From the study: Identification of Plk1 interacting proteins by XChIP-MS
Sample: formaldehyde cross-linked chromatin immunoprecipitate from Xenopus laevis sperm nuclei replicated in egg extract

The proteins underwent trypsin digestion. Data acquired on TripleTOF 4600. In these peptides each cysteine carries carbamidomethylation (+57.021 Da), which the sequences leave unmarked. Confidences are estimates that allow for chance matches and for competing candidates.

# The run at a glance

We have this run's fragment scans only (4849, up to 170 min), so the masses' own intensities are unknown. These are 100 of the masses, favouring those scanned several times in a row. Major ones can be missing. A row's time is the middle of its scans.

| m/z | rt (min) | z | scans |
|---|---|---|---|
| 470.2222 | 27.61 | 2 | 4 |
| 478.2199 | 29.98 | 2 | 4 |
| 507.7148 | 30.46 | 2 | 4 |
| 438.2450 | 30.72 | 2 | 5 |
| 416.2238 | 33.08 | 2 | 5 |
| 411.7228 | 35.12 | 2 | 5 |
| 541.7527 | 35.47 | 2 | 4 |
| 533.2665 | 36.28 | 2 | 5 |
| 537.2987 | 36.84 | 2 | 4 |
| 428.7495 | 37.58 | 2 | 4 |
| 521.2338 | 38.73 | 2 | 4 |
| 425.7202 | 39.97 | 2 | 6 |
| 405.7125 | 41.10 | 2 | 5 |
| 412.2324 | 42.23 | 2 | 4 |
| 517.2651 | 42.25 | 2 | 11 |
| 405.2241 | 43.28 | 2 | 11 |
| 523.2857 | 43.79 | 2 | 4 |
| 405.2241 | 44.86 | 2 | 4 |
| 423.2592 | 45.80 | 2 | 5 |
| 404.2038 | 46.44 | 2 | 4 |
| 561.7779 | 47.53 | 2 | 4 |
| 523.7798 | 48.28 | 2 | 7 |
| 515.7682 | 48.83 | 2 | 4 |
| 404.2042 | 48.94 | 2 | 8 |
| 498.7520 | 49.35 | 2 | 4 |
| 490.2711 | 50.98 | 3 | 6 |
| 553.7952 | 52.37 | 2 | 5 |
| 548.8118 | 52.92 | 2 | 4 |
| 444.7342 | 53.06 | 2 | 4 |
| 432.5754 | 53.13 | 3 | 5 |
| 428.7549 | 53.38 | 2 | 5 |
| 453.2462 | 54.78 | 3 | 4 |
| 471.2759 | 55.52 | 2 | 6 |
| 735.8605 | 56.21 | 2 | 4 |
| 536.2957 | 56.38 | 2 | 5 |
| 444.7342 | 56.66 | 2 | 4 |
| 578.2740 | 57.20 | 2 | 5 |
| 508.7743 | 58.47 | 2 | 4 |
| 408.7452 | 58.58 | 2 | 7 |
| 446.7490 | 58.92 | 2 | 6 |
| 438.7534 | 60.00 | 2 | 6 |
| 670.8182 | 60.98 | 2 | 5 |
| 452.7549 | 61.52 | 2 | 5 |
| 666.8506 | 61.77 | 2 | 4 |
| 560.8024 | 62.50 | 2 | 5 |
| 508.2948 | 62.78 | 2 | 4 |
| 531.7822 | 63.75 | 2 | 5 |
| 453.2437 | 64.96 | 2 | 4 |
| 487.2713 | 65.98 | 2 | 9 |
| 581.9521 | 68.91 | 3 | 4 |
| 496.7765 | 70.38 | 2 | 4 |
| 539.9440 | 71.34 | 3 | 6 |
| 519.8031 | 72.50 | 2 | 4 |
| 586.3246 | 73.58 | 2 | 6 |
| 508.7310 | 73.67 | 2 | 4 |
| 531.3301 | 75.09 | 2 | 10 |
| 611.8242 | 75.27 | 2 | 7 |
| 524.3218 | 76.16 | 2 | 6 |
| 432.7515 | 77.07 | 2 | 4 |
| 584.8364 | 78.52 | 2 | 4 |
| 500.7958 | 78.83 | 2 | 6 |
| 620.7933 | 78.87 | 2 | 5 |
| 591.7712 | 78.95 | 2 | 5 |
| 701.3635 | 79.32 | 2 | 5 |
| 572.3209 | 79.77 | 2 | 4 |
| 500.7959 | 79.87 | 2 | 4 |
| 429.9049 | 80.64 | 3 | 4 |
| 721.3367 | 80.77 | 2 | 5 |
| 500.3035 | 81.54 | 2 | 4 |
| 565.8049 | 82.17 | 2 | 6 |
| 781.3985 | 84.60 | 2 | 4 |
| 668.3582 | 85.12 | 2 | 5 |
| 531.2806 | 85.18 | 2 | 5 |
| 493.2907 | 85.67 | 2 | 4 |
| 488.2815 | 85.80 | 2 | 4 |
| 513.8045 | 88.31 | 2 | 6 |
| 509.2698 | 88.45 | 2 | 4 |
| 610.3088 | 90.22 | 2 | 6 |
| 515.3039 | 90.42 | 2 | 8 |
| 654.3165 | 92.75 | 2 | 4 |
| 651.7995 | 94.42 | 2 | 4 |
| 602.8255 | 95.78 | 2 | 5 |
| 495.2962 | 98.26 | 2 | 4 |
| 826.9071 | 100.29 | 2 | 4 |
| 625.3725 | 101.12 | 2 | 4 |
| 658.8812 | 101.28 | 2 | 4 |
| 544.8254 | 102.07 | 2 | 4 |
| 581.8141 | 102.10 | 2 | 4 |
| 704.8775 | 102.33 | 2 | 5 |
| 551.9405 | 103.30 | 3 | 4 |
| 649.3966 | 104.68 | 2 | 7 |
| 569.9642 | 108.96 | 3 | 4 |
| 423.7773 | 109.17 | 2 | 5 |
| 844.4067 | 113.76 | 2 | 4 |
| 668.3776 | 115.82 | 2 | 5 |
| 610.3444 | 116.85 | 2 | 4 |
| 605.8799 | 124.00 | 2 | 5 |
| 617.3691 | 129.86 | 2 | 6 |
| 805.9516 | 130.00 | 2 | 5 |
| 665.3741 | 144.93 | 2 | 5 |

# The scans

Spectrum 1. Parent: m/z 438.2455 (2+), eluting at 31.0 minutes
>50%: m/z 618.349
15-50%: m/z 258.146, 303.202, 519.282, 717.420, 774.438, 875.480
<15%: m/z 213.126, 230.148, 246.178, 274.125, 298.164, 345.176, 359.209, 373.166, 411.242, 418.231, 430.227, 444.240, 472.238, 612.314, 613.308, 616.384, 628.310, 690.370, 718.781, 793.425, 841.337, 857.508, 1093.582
Match: TGVVTDGVK [high]
Annotated peaks:
mz,ion
230.148,a3
246.178,y2
258.146,b3
303.202,y3
359.209,y7++
418.231,y4
519.282,y5
618.349,y6
717.420,y7
774.438,y8
875.480,precursor

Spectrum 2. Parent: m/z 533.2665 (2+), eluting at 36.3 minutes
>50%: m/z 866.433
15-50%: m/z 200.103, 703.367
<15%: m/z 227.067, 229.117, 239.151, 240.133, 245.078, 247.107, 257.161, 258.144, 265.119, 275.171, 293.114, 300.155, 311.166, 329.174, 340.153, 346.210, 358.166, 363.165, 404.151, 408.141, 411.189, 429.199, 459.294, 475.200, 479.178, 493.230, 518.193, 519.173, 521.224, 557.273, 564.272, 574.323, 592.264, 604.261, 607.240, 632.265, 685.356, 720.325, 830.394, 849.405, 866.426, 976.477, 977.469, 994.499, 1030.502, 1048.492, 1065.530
Match: AQYEDIAQK [high]
Annotated peaks:
mz,ion
200.103,b2
257.161,y2-H2O
258.144,y2-NH3
275.171,y2
300.155,DIA internal
346.210,y3
363.165,b3
408.141,YED internal
429.199,EDIA internal
459.294,y4
521.224,YEDI internal
574.323,y5
607.240,b5
685.356,y6-H2O
703.367,y6
720.325,b6
849.405,y7-NH3
866.426,y7
976.477,y8-H2O
977.469,y8-NH3
994.499,y8
1065.530,precursor

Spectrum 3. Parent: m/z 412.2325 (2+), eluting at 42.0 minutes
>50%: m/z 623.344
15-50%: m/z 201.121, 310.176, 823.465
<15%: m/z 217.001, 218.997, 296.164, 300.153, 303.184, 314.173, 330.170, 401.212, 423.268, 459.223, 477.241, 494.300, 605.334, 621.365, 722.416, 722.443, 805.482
Match: TVEALYK [high]
Annotated peaks:
mz,ion
201.121,b2
296.164,EAL-H2O internal
310.176,y2
314.173,EAL internal
330.170,b3
401.212,b4
423.268,y3
477.241,EALY internal
494.300,y4
605.334,y5-H2O
623.344,y5
722.416,y6
823.465,precursor

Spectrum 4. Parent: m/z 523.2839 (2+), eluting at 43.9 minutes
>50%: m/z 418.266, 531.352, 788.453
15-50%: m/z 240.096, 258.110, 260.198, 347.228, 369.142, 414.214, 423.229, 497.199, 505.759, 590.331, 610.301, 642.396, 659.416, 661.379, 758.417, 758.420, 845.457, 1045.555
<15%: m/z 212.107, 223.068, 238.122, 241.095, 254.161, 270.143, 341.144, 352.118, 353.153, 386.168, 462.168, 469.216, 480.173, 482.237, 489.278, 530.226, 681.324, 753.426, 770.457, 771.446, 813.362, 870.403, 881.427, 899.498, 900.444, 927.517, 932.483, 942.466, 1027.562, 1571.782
Match: EQEQIASLK [high]
Annotated peaks:
mz,ion
240.096,b2-H2O
258.110,b2
260.198,y2
347.228,y3
369.142,b3-H2O
386.168,QEQ internal
418.266,y4
497.199,b4-H2O
531.352,y5
659.416,y6
681.324,b6-H2O
788.453,y7
881.427,b8-H2O
899.498,y8-NH3
1045.555,precursor

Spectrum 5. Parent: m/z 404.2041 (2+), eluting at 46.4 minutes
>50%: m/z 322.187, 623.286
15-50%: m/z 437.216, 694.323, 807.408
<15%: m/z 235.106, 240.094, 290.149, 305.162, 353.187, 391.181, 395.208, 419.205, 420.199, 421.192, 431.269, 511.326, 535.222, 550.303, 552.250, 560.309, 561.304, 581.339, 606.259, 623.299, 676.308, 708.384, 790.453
Match: LAADDFR [high]
Annotated peaks:
mz,ion
305.162,y2-NH3
322.187,y2
353.187,b4-H2O
395.208,precursor-H2O++
419.205,y3-H2O
420.199,y3-NH3
437.216,y3
535.222,y4-NH3
552.250,y4
606.259,y5-NH3
623.286,y5
676.308,y6-H2O
694.323,y6
807.408,precursor

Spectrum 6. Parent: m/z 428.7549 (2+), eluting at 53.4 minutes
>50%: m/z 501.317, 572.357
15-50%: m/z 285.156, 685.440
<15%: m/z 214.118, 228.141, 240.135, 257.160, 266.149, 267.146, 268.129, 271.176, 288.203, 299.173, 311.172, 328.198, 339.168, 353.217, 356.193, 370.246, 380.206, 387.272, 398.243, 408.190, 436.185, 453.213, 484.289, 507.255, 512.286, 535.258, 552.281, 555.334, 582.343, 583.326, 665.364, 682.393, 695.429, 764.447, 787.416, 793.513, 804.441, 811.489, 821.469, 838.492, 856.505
Match: GNLANVIR [high]
Annotated peaks:
mz,ion
214.118,NV internal
257.160,a3
267.146,b3-H2O
268.129,b3-NH3
271.176,y2-NH3
285.156,b3
288.203,y2
299.173,NLA internal
328.198,a4
339.168,b4-NH3
356.193,b4
370.246,y3-NH3
387.272,y3
398.243,LANV internal
453.213,b5-NH3
484.289,y4-NH3
501.317,y4
552.281,b6-NH3
555.334,y5-NH3
572.357,y5
665.364,b7-NH3
682.393,b7
685.440,y6
856.505,precursor

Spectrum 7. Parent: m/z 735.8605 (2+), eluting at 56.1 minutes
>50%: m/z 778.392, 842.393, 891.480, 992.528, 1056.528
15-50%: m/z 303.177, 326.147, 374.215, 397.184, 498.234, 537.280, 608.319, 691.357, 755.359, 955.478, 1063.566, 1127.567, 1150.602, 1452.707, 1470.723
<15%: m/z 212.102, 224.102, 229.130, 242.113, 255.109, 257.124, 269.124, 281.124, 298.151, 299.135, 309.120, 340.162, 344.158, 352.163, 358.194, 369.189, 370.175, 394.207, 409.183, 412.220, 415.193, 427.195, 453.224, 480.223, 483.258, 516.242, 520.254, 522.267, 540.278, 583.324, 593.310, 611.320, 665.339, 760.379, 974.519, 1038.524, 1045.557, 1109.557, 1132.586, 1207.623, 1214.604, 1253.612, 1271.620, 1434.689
Match: AGAGSATLSM[+15.9949]AYAGAR [high]
Annotated peaks:
mz,ion
229.130,y2-NH3
257.124,b4
303.177,y3
326.147,b5-H2O
344.158,b5
374.215,y4
397.184,b6-H2O
415.193,b6
498.234,b7-H2O
516.242,b7
520.254,y5-NH3
537.280,y5
608.319,y6
611.320,b8-H2O
691.357,y7-CH4SO
755.359,y7
778.392,y8-CH4SO
842.393,y8
891.480,y9-CH4SO
955.478,y9
992.528,y10-CH4SO
1038.524,y10-H2O
1056.528,y10
1063.566,y11-CH4SO
1109.557,y11-H2O
1127.567,y11
1214.604,y12
1253.612,y13-H2O
1271.620,y13

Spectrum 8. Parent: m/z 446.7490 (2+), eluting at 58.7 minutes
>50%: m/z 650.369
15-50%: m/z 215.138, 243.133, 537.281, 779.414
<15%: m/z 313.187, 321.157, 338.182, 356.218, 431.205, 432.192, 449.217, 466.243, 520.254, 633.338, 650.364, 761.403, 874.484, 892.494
Match: LELAQYR [high]
Annotated peaks:
mz,ion
215.138,a2
243.133,b2
313.187,LAQ internal
321.157,y2-NH3
338.182,y2
356.218,b3
449.217,y3-NH3
466.243,y3
520.254,y4-NH3
537.281,y4
633.338,y5-NH3
650.364,y5
761.403,y6-H2O
779.414,y6
892.494,precursor

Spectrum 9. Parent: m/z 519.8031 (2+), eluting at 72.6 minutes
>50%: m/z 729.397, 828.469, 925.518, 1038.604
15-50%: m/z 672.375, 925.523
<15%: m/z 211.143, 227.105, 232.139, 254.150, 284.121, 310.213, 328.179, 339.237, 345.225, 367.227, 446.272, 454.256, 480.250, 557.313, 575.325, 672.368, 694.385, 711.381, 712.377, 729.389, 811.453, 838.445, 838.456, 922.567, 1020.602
Match: IPVGPETLGR [high]
Annotated peaks:
mz,ion
211.143,b2
232.139,y2
254.150,PVG internal
310.213,b3
328.179,y6-NH3++
339.237,a4
345.225,y3
367.227,b4
446.272,y4
454.256,y9-H2O++
557.313,y5-H2O
575.325,y5
672.368,y6
694.385,b7
711.381,y7-H2O
729.389,y7
828.469,y8
925.518,y9

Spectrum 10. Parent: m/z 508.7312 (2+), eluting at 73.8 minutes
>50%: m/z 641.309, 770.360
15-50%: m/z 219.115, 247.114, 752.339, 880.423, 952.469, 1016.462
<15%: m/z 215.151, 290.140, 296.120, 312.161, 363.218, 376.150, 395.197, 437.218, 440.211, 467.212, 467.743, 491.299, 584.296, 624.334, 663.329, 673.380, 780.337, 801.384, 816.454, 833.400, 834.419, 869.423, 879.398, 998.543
Match: M[+15.9949]VEGFFDR [high]
Annotated peaks:
mz,ion
219.115,a2
247.114,b2
312.161,b3-CH4SO
437.218,y3
641.309,y5
752.339,y6-H2O
770.360,y6
869.423,y7
1016.462,precursor

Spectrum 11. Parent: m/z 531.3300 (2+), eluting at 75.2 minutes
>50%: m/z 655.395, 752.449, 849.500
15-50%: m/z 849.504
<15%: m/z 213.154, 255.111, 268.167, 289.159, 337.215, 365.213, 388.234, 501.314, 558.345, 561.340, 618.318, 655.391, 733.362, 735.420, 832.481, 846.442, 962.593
Match: VLPPPGLVNR [high]
Annotated peaks:
mz,ion
268.167,PGL internal
289.159,y2
388.234,y3
501.314,y4
558.345,y5
561.340,b6
655.391,y6
735.420,y7-NH3
752.449,y7
832.481,y8-NH3
849.500,y8
962.593,y9

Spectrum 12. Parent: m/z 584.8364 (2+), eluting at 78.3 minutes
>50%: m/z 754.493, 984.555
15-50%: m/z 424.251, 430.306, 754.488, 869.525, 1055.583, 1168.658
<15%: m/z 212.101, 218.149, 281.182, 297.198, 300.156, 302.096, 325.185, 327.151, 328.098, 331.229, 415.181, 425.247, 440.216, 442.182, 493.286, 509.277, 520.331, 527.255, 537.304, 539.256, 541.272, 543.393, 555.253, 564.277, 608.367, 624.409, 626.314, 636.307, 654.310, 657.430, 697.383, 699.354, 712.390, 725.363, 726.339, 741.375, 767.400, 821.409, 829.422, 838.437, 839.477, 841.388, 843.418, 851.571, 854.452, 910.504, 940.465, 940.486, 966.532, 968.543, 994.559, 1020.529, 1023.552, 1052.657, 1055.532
Match: LADDPNIVIAK [high]
Annotated peaks:
mz,ion
218.149,y2
300.156,b3
331.229,y3
415.181,b4
430.306,y4
440.216,DPNI internal
543.393,y5
657.430,y6
754.488,y7
821.409,b8-NH3
838.437,b8
869.525,y8
966.532,y9-H2O
984.555,y9
1055.583,y10

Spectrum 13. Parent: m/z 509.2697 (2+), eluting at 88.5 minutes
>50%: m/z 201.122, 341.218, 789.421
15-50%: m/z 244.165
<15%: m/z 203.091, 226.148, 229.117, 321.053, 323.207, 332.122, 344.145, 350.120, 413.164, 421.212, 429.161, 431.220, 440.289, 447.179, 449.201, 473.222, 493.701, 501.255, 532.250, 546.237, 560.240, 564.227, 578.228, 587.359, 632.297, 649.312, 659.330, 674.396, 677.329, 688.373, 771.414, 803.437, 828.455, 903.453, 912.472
Match: DIDSFVPPK [high]
Annotated peaks:
mz,ion
201.122,a2
229.117,b2
244.165,y2
323.207,y3-H2O
341.218,y3
344.145,b3
413.164,b4-H2O
440.289,y4
449.201,DSFV internal
560.240,b5-H2O
587.359,y5
674.396,y6
771.414,y7-H2O
789.421,y7

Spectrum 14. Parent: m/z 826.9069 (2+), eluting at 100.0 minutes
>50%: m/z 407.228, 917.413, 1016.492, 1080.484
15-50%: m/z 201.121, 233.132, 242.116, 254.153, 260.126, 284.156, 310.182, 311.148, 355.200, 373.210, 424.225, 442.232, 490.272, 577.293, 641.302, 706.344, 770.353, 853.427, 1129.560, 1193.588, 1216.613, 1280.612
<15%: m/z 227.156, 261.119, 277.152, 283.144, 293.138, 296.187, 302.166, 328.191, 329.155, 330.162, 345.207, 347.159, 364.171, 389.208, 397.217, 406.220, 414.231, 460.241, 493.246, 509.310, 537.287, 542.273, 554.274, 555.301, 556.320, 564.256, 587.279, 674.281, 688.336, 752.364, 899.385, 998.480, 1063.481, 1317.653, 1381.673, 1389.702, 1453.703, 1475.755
Match: ISATSIYFESM[+15.9949]PYK [high]
Annotated peaks:
mz,ion
201.121,b2
242.116,SAT-H2O internal
254.153,b3-H2O
260.126,SAT internal
310.182,y2
347.159,SATS internal
355.200,b4-H2O
373.210,b4
407.228,y3
424.225,IYF internal
442.232,b5-H2O
460.241,b5
490.272,y4-CH4SO
554.274,y4
641.302,y5
706.344,y6-CH4SO
770.353,y6
899.385,y7-H2O
917.413,y7
1080.484,y8
1129.560,y9-CH4SO
1193.588,y9
1280.612,y10
1317.653,y11-CH4SO
1381.673,y11

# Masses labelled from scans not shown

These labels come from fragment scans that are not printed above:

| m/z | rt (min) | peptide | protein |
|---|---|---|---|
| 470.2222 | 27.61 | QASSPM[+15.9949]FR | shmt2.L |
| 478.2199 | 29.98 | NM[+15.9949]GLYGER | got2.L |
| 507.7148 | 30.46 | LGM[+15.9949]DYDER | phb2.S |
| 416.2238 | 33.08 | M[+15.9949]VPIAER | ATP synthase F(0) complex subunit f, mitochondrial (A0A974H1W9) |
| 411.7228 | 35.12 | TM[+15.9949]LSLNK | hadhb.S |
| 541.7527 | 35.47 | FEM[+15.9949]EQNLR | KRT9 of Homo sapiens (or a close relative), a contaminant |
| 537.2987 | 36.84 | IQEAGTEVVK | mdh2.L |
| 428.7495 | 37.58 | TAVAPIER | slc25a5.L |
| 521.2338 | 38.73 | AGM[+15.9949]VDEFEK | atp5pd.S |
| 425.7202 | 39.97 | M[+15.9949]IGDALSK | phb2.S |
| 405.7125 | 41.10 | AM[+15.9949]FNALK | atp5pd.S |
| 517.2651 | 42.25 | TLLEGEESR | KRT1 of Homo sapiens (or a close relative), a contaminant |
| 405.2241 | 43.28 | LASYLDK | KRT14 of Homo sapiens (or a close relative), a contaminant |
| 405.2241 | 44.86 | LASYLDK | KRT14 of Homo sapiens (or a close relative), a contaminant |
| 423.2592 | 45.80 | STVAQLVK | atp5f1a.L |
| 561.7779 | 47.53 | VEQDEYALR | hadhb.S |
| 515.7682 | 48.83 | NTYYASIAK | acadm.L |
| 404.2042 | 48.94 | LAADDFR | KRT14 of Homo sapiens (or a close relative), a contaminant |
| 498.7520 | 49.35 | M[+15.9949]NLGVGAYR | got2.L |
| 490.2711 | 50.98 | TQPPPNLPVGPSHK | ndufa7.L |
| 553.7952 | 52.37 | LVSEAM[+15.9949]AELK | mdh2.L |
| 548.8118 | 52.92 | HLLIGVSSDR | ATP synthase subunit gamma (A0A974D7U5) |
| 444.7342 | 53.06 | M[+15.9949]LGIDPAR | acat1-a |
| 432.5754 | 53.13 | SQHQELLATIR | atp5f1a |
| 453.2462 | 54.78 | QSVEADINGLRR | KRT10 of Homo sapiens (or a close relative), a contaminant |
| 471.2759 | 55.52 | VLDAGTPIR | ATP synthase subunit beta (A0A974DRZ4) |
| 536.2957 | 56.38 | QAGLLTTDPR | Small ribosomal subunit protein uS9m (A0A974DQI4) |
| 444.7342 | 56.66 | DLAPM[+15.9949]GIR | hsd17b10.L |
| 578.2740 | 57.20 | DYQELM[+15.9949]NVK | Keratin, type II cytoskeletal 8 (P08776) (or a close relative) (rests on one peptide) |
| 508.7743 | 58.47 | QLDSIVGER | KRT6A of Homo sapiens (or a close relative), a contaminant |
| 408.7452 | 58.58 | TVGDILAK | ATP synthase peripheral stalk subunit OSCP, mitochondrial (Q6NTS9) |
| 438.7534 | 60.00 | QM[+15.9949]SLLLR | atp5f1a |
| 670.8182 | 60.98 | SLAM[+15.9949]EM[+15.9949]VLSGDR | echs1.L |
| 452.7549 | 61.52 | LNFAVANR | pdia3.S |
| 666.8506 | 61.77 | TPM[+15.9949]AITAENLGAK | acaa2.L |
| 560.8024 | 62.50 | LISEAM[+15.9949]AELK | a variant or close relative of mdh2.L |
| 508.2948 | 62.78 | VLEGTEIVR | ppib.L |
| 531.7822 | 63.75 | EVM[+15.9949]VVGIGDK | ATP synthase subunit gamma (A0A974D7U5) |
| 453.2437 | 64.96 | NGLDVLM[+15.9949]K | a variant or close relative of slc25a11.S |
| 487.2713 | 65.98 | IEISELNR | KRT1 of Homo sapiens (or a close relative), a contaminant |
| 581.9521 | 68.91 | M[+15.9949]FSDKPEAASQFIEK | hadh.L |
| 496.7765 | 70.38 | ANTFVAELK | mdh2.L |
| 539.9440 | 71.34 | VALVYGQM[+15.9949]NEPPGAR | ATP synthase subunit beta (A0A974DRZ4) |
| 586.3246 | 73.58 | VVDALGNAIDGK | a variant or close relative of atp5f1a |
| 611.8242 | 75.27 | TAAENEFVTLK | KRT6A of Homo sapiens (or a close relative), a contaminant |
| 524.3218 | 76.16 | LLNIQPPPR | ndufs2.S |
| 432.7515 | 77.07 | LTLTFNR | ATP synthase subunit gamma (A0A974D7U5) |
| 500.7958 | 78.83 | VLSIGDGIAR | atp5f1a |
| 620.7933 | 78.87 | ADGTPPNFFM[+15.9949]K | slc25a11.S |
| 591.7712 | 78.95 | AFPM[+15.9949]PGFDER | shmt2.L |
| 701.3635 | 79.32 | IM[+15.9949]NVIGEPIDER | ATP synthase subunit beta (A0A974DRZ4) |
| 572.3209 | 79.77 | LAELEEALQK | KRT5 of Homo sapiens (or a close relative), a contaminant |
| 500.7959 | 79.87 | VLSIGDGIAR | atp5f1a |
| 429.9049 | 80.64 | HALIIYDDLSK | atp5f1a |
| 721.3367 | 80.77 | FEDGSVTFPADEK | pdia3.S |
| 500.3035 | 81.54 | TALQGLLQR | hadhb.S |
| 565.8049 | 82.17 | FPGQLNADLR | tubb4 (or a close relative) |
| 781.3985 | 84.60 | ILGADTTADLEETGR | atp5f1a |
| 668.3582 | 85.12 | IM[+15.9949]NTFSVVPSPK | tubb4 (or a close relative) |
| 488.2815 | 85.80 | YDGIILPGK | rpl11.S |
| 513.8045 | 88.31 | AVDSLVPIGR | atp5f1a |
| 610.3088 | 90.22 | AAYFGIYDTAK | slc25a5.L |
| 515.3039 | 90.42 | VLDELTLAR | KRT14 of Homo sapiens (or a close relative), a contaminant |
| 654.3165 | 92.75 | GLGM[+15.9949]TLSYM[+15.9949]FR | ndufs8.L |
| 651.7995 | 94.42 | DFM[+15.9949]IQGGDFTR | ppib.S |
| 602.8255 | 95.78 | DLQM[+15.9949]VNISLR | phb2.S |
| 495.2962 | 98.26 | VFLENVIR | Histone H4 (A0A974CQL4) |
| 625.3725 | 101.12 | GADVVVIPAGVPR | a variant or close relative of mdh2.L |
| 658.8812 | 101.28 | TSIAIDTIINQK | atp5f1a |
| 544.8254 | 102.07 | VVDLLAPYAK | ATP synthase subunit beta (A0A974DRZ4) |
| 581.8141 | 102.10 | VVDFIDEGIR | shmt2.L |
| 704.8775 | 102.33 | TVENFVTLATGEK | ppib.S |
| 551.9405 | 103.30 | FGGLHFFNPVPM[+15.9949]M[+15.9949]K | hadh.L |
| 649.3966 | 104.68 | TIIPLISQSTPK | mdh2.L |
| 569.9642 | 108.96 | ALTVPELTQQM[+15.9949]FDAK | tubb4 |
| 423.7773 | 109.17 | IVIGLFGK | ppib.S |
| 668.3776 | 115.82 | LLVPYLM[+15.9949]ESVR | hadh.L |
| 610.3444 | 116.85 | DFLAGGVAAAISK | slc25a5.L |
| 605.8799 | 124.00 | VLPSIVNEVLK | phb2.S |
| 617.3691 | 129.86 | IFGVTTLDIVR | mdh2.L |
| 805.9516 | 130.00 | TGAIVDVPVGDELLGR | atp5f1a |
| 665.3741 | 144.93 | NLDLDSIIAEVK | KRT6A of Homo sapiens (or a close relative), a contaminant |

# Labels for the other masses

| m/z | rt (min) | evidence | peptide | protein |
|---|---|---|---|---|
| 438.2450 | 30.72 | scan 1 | TGVVTDGVK | Electron transfer flavoprotein subunit beta (A0A974HDC5) |
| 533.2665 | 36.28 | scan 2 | AQYEDIAQK | KRT1 of Homo sapiens (or a close relative), a contaminant |
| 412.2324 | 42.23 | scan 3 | TVEALYK | slc25a3.L |
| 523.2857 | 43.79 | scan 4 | EQEQIASLK | atp5if1.L |
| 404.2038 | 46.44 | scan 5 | LAADDFR | KRT14 of Homo sapiens (or a close relative), a contaminant |
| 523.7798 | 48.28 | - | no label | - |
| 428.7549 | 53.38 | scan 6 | GNLANVIR | slc25a5.L |
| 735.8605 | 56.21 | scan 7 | AGAGSATLSM[+15.9949]AYAGAR | mdh2.L |
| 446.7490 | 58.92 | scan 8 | LELAQYR | atp5f1a |
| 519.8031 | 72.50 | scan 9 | IPVGPETLGR | ATP synthase subunit beta (A0A974DRZ4) |
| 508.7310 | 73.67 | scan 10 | M[+15.9949]VEGFFDR | Glutamate dehydrogenase (A0A974CEW5) |
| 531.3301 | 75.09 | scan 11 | VLPPPGLVNR | ndufc2.S |
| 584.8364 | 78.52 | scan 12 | LADDPNIVIAK | pdia3.S |
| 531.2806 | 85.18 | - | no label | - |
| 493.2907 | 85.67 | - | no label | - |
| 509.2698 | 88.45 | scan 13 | DIDSFVPPK | dlat.L |
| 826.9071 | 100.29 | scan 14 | ISATSIYFESM[+15.9949]PYK | shmt2.L |
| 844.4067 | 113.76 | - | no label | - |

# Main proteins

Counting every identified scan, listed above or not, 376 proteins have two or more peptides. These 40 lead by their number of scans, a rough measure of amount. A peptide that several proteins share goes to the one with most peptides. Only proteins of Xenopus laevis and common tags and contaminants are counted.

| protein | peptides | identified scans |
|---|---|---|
| ATP synthase F(1) complex subunit alpha, mitochondrial (atp5f1a, P08428) | 34 | 142 |
| Malate dehydrogenase (mdh2.L, Q6B4U5) | 23 | 80 |
| Keratin, type I cytoskeletal 14 (KRT14, P02533, Homo sapiens), a common contaminant | 15 | 71 |
| ATP synthase subunit beta (XELAEV_18013400mg, A0A974DRZ4) | 19 | 70 |
| Trifunctional enzyme subunit alpha, mitochondrial (hadha.S, Q6GPS9) | 31 | 69 |
| Serine hydroxymethyltransferase (shmt2.L, Q6AXB3) | 27 | 67 |
| Prohibitin (phb2.S, Q6DEB3) | 22 | 62 |
| Vitellogenin-A2 (P18709) | 35 | 59 |
| Aspartate aminotransferase (got2.L, Q7SZS3) | 30 | 55 |
| Keratin, type II cytoskeletal 8 (krt8.L, A0A974DRN8) | 27 | 53 |
| Keratin, type II cytoskeletal 1 (KRT1, P04264, Homo sapiens), a common contaminant | 15 | 53 |
| Vitellogenin B1 (vtg b1, Q7SZF6) | 31 | 49 |
| Prohibitin (phb1.S, Q7SY83) | 19 | 48 |
| ADP/ATP translocase (slc25a5.L, Q9I9M9) | 16 | 47 |
| Trifunctional enzyme subunit beta, mitochondrial (hadhb.S, Q7ZTL0) | 18 | 46 |
| Histone H4 (XELAEV_18028549mg, A0A974CQL4) | 14 | 44 |
| Protein disulfide-isomerase (pdia3.S, Q7ZWU3) | 20 | 42 |
| Mitochondrial 2-oxoglutarate/malate carrier protein (slc25a11.S, Q6INH3) | 17 | 42 |
| Keratin, type II cytoskeletal 6A (KRT6A, P02538, Homo sapiens), a common contaminant | 15 | 39 |
| MGC69168 protein (slc25a13.L, Q6PCF1) | 21 | 37 |
| ATP synthase subunit gamma (XELAEV_18020916mg, A0A974D7U5) | 14 | 37 |
| NADH-ubiquinone oxidoreductase 75 kDa subunit, mitochondrial (ndufs1.L, A0A8J0TIW2) | 19 | 36 |
| Peptidyl-prolyl cis-trans isomerase (ppib.S, Q5XGR3) | 13 | 35 |
| Tubulin beta-4 chain (tubb4, P30883) | 12 | 35 |
| 60 kDa heat shock protein, mitochondrial (hspd1.S, Q6IP60) | 19 | 33 |
| Endoplasmin (XELAEV_18017384mg, A0A974DD77) | 21 | 32 |
| ATP synthase subunit b (atp5pb.S, Q9IAJ7) | 14 | 32 |
| Cytochrome b-c1 complex subunit 2, mitochondrial (uqcrc2.L, Q6DE33) | 17 | 31 |
| Keratin, type I cytoskeletal 10 (KRT10, P13645, Homo sapiens), a common contaminant | 14 | 31 |
| Acetyl-CoA acetyltransferase A, mitochondrial (acat1-a, Q6NU46) | 12 | 31 |
| Glutamate dehydrogenase (XELAEV_18034956mg, A0A974CEW5) | 16 | 30 |
| ATP synthase subunit d, mitochondrial (atp5pd.S, Q6NTS1) | 11 | 30 |
| ATP synthase peripheral stalk subunit OSCP, mitochondrial (LOC414601, Q6NTS9) | 10 | 30 |
| Keratin, type I cytoskeletal 9 (KRT9, P35527, Homo sapiens), a common contaminant | 8 | 30 |
| Hydroxyacyl-coenzyme A dehydrogenase, mitochondrial (hadh.L, Q7T0N8) | 11 | 28 |
| Acetyltransferase component of pyruvate dehydrogenase complex (dlat.L, A0AUS4) | 13 | 27 |
| Aconitate hydratase, mitochondrial (LOC398139, Q6NTP7) | 15 | 26 |
| NADH-cytochrome b5 reductase (cyb5r3.L, Q7ZX29) | 13 | 26 |
| Medium-chain specific acyl-CoA dehydrogenase, mitochondrial (acadm.L, Q6DEB8) | 12 | 26 |
| Actin, cytoplasmic 2 (actg1, A2BDB0) (or a close relative) | 11 | 25 |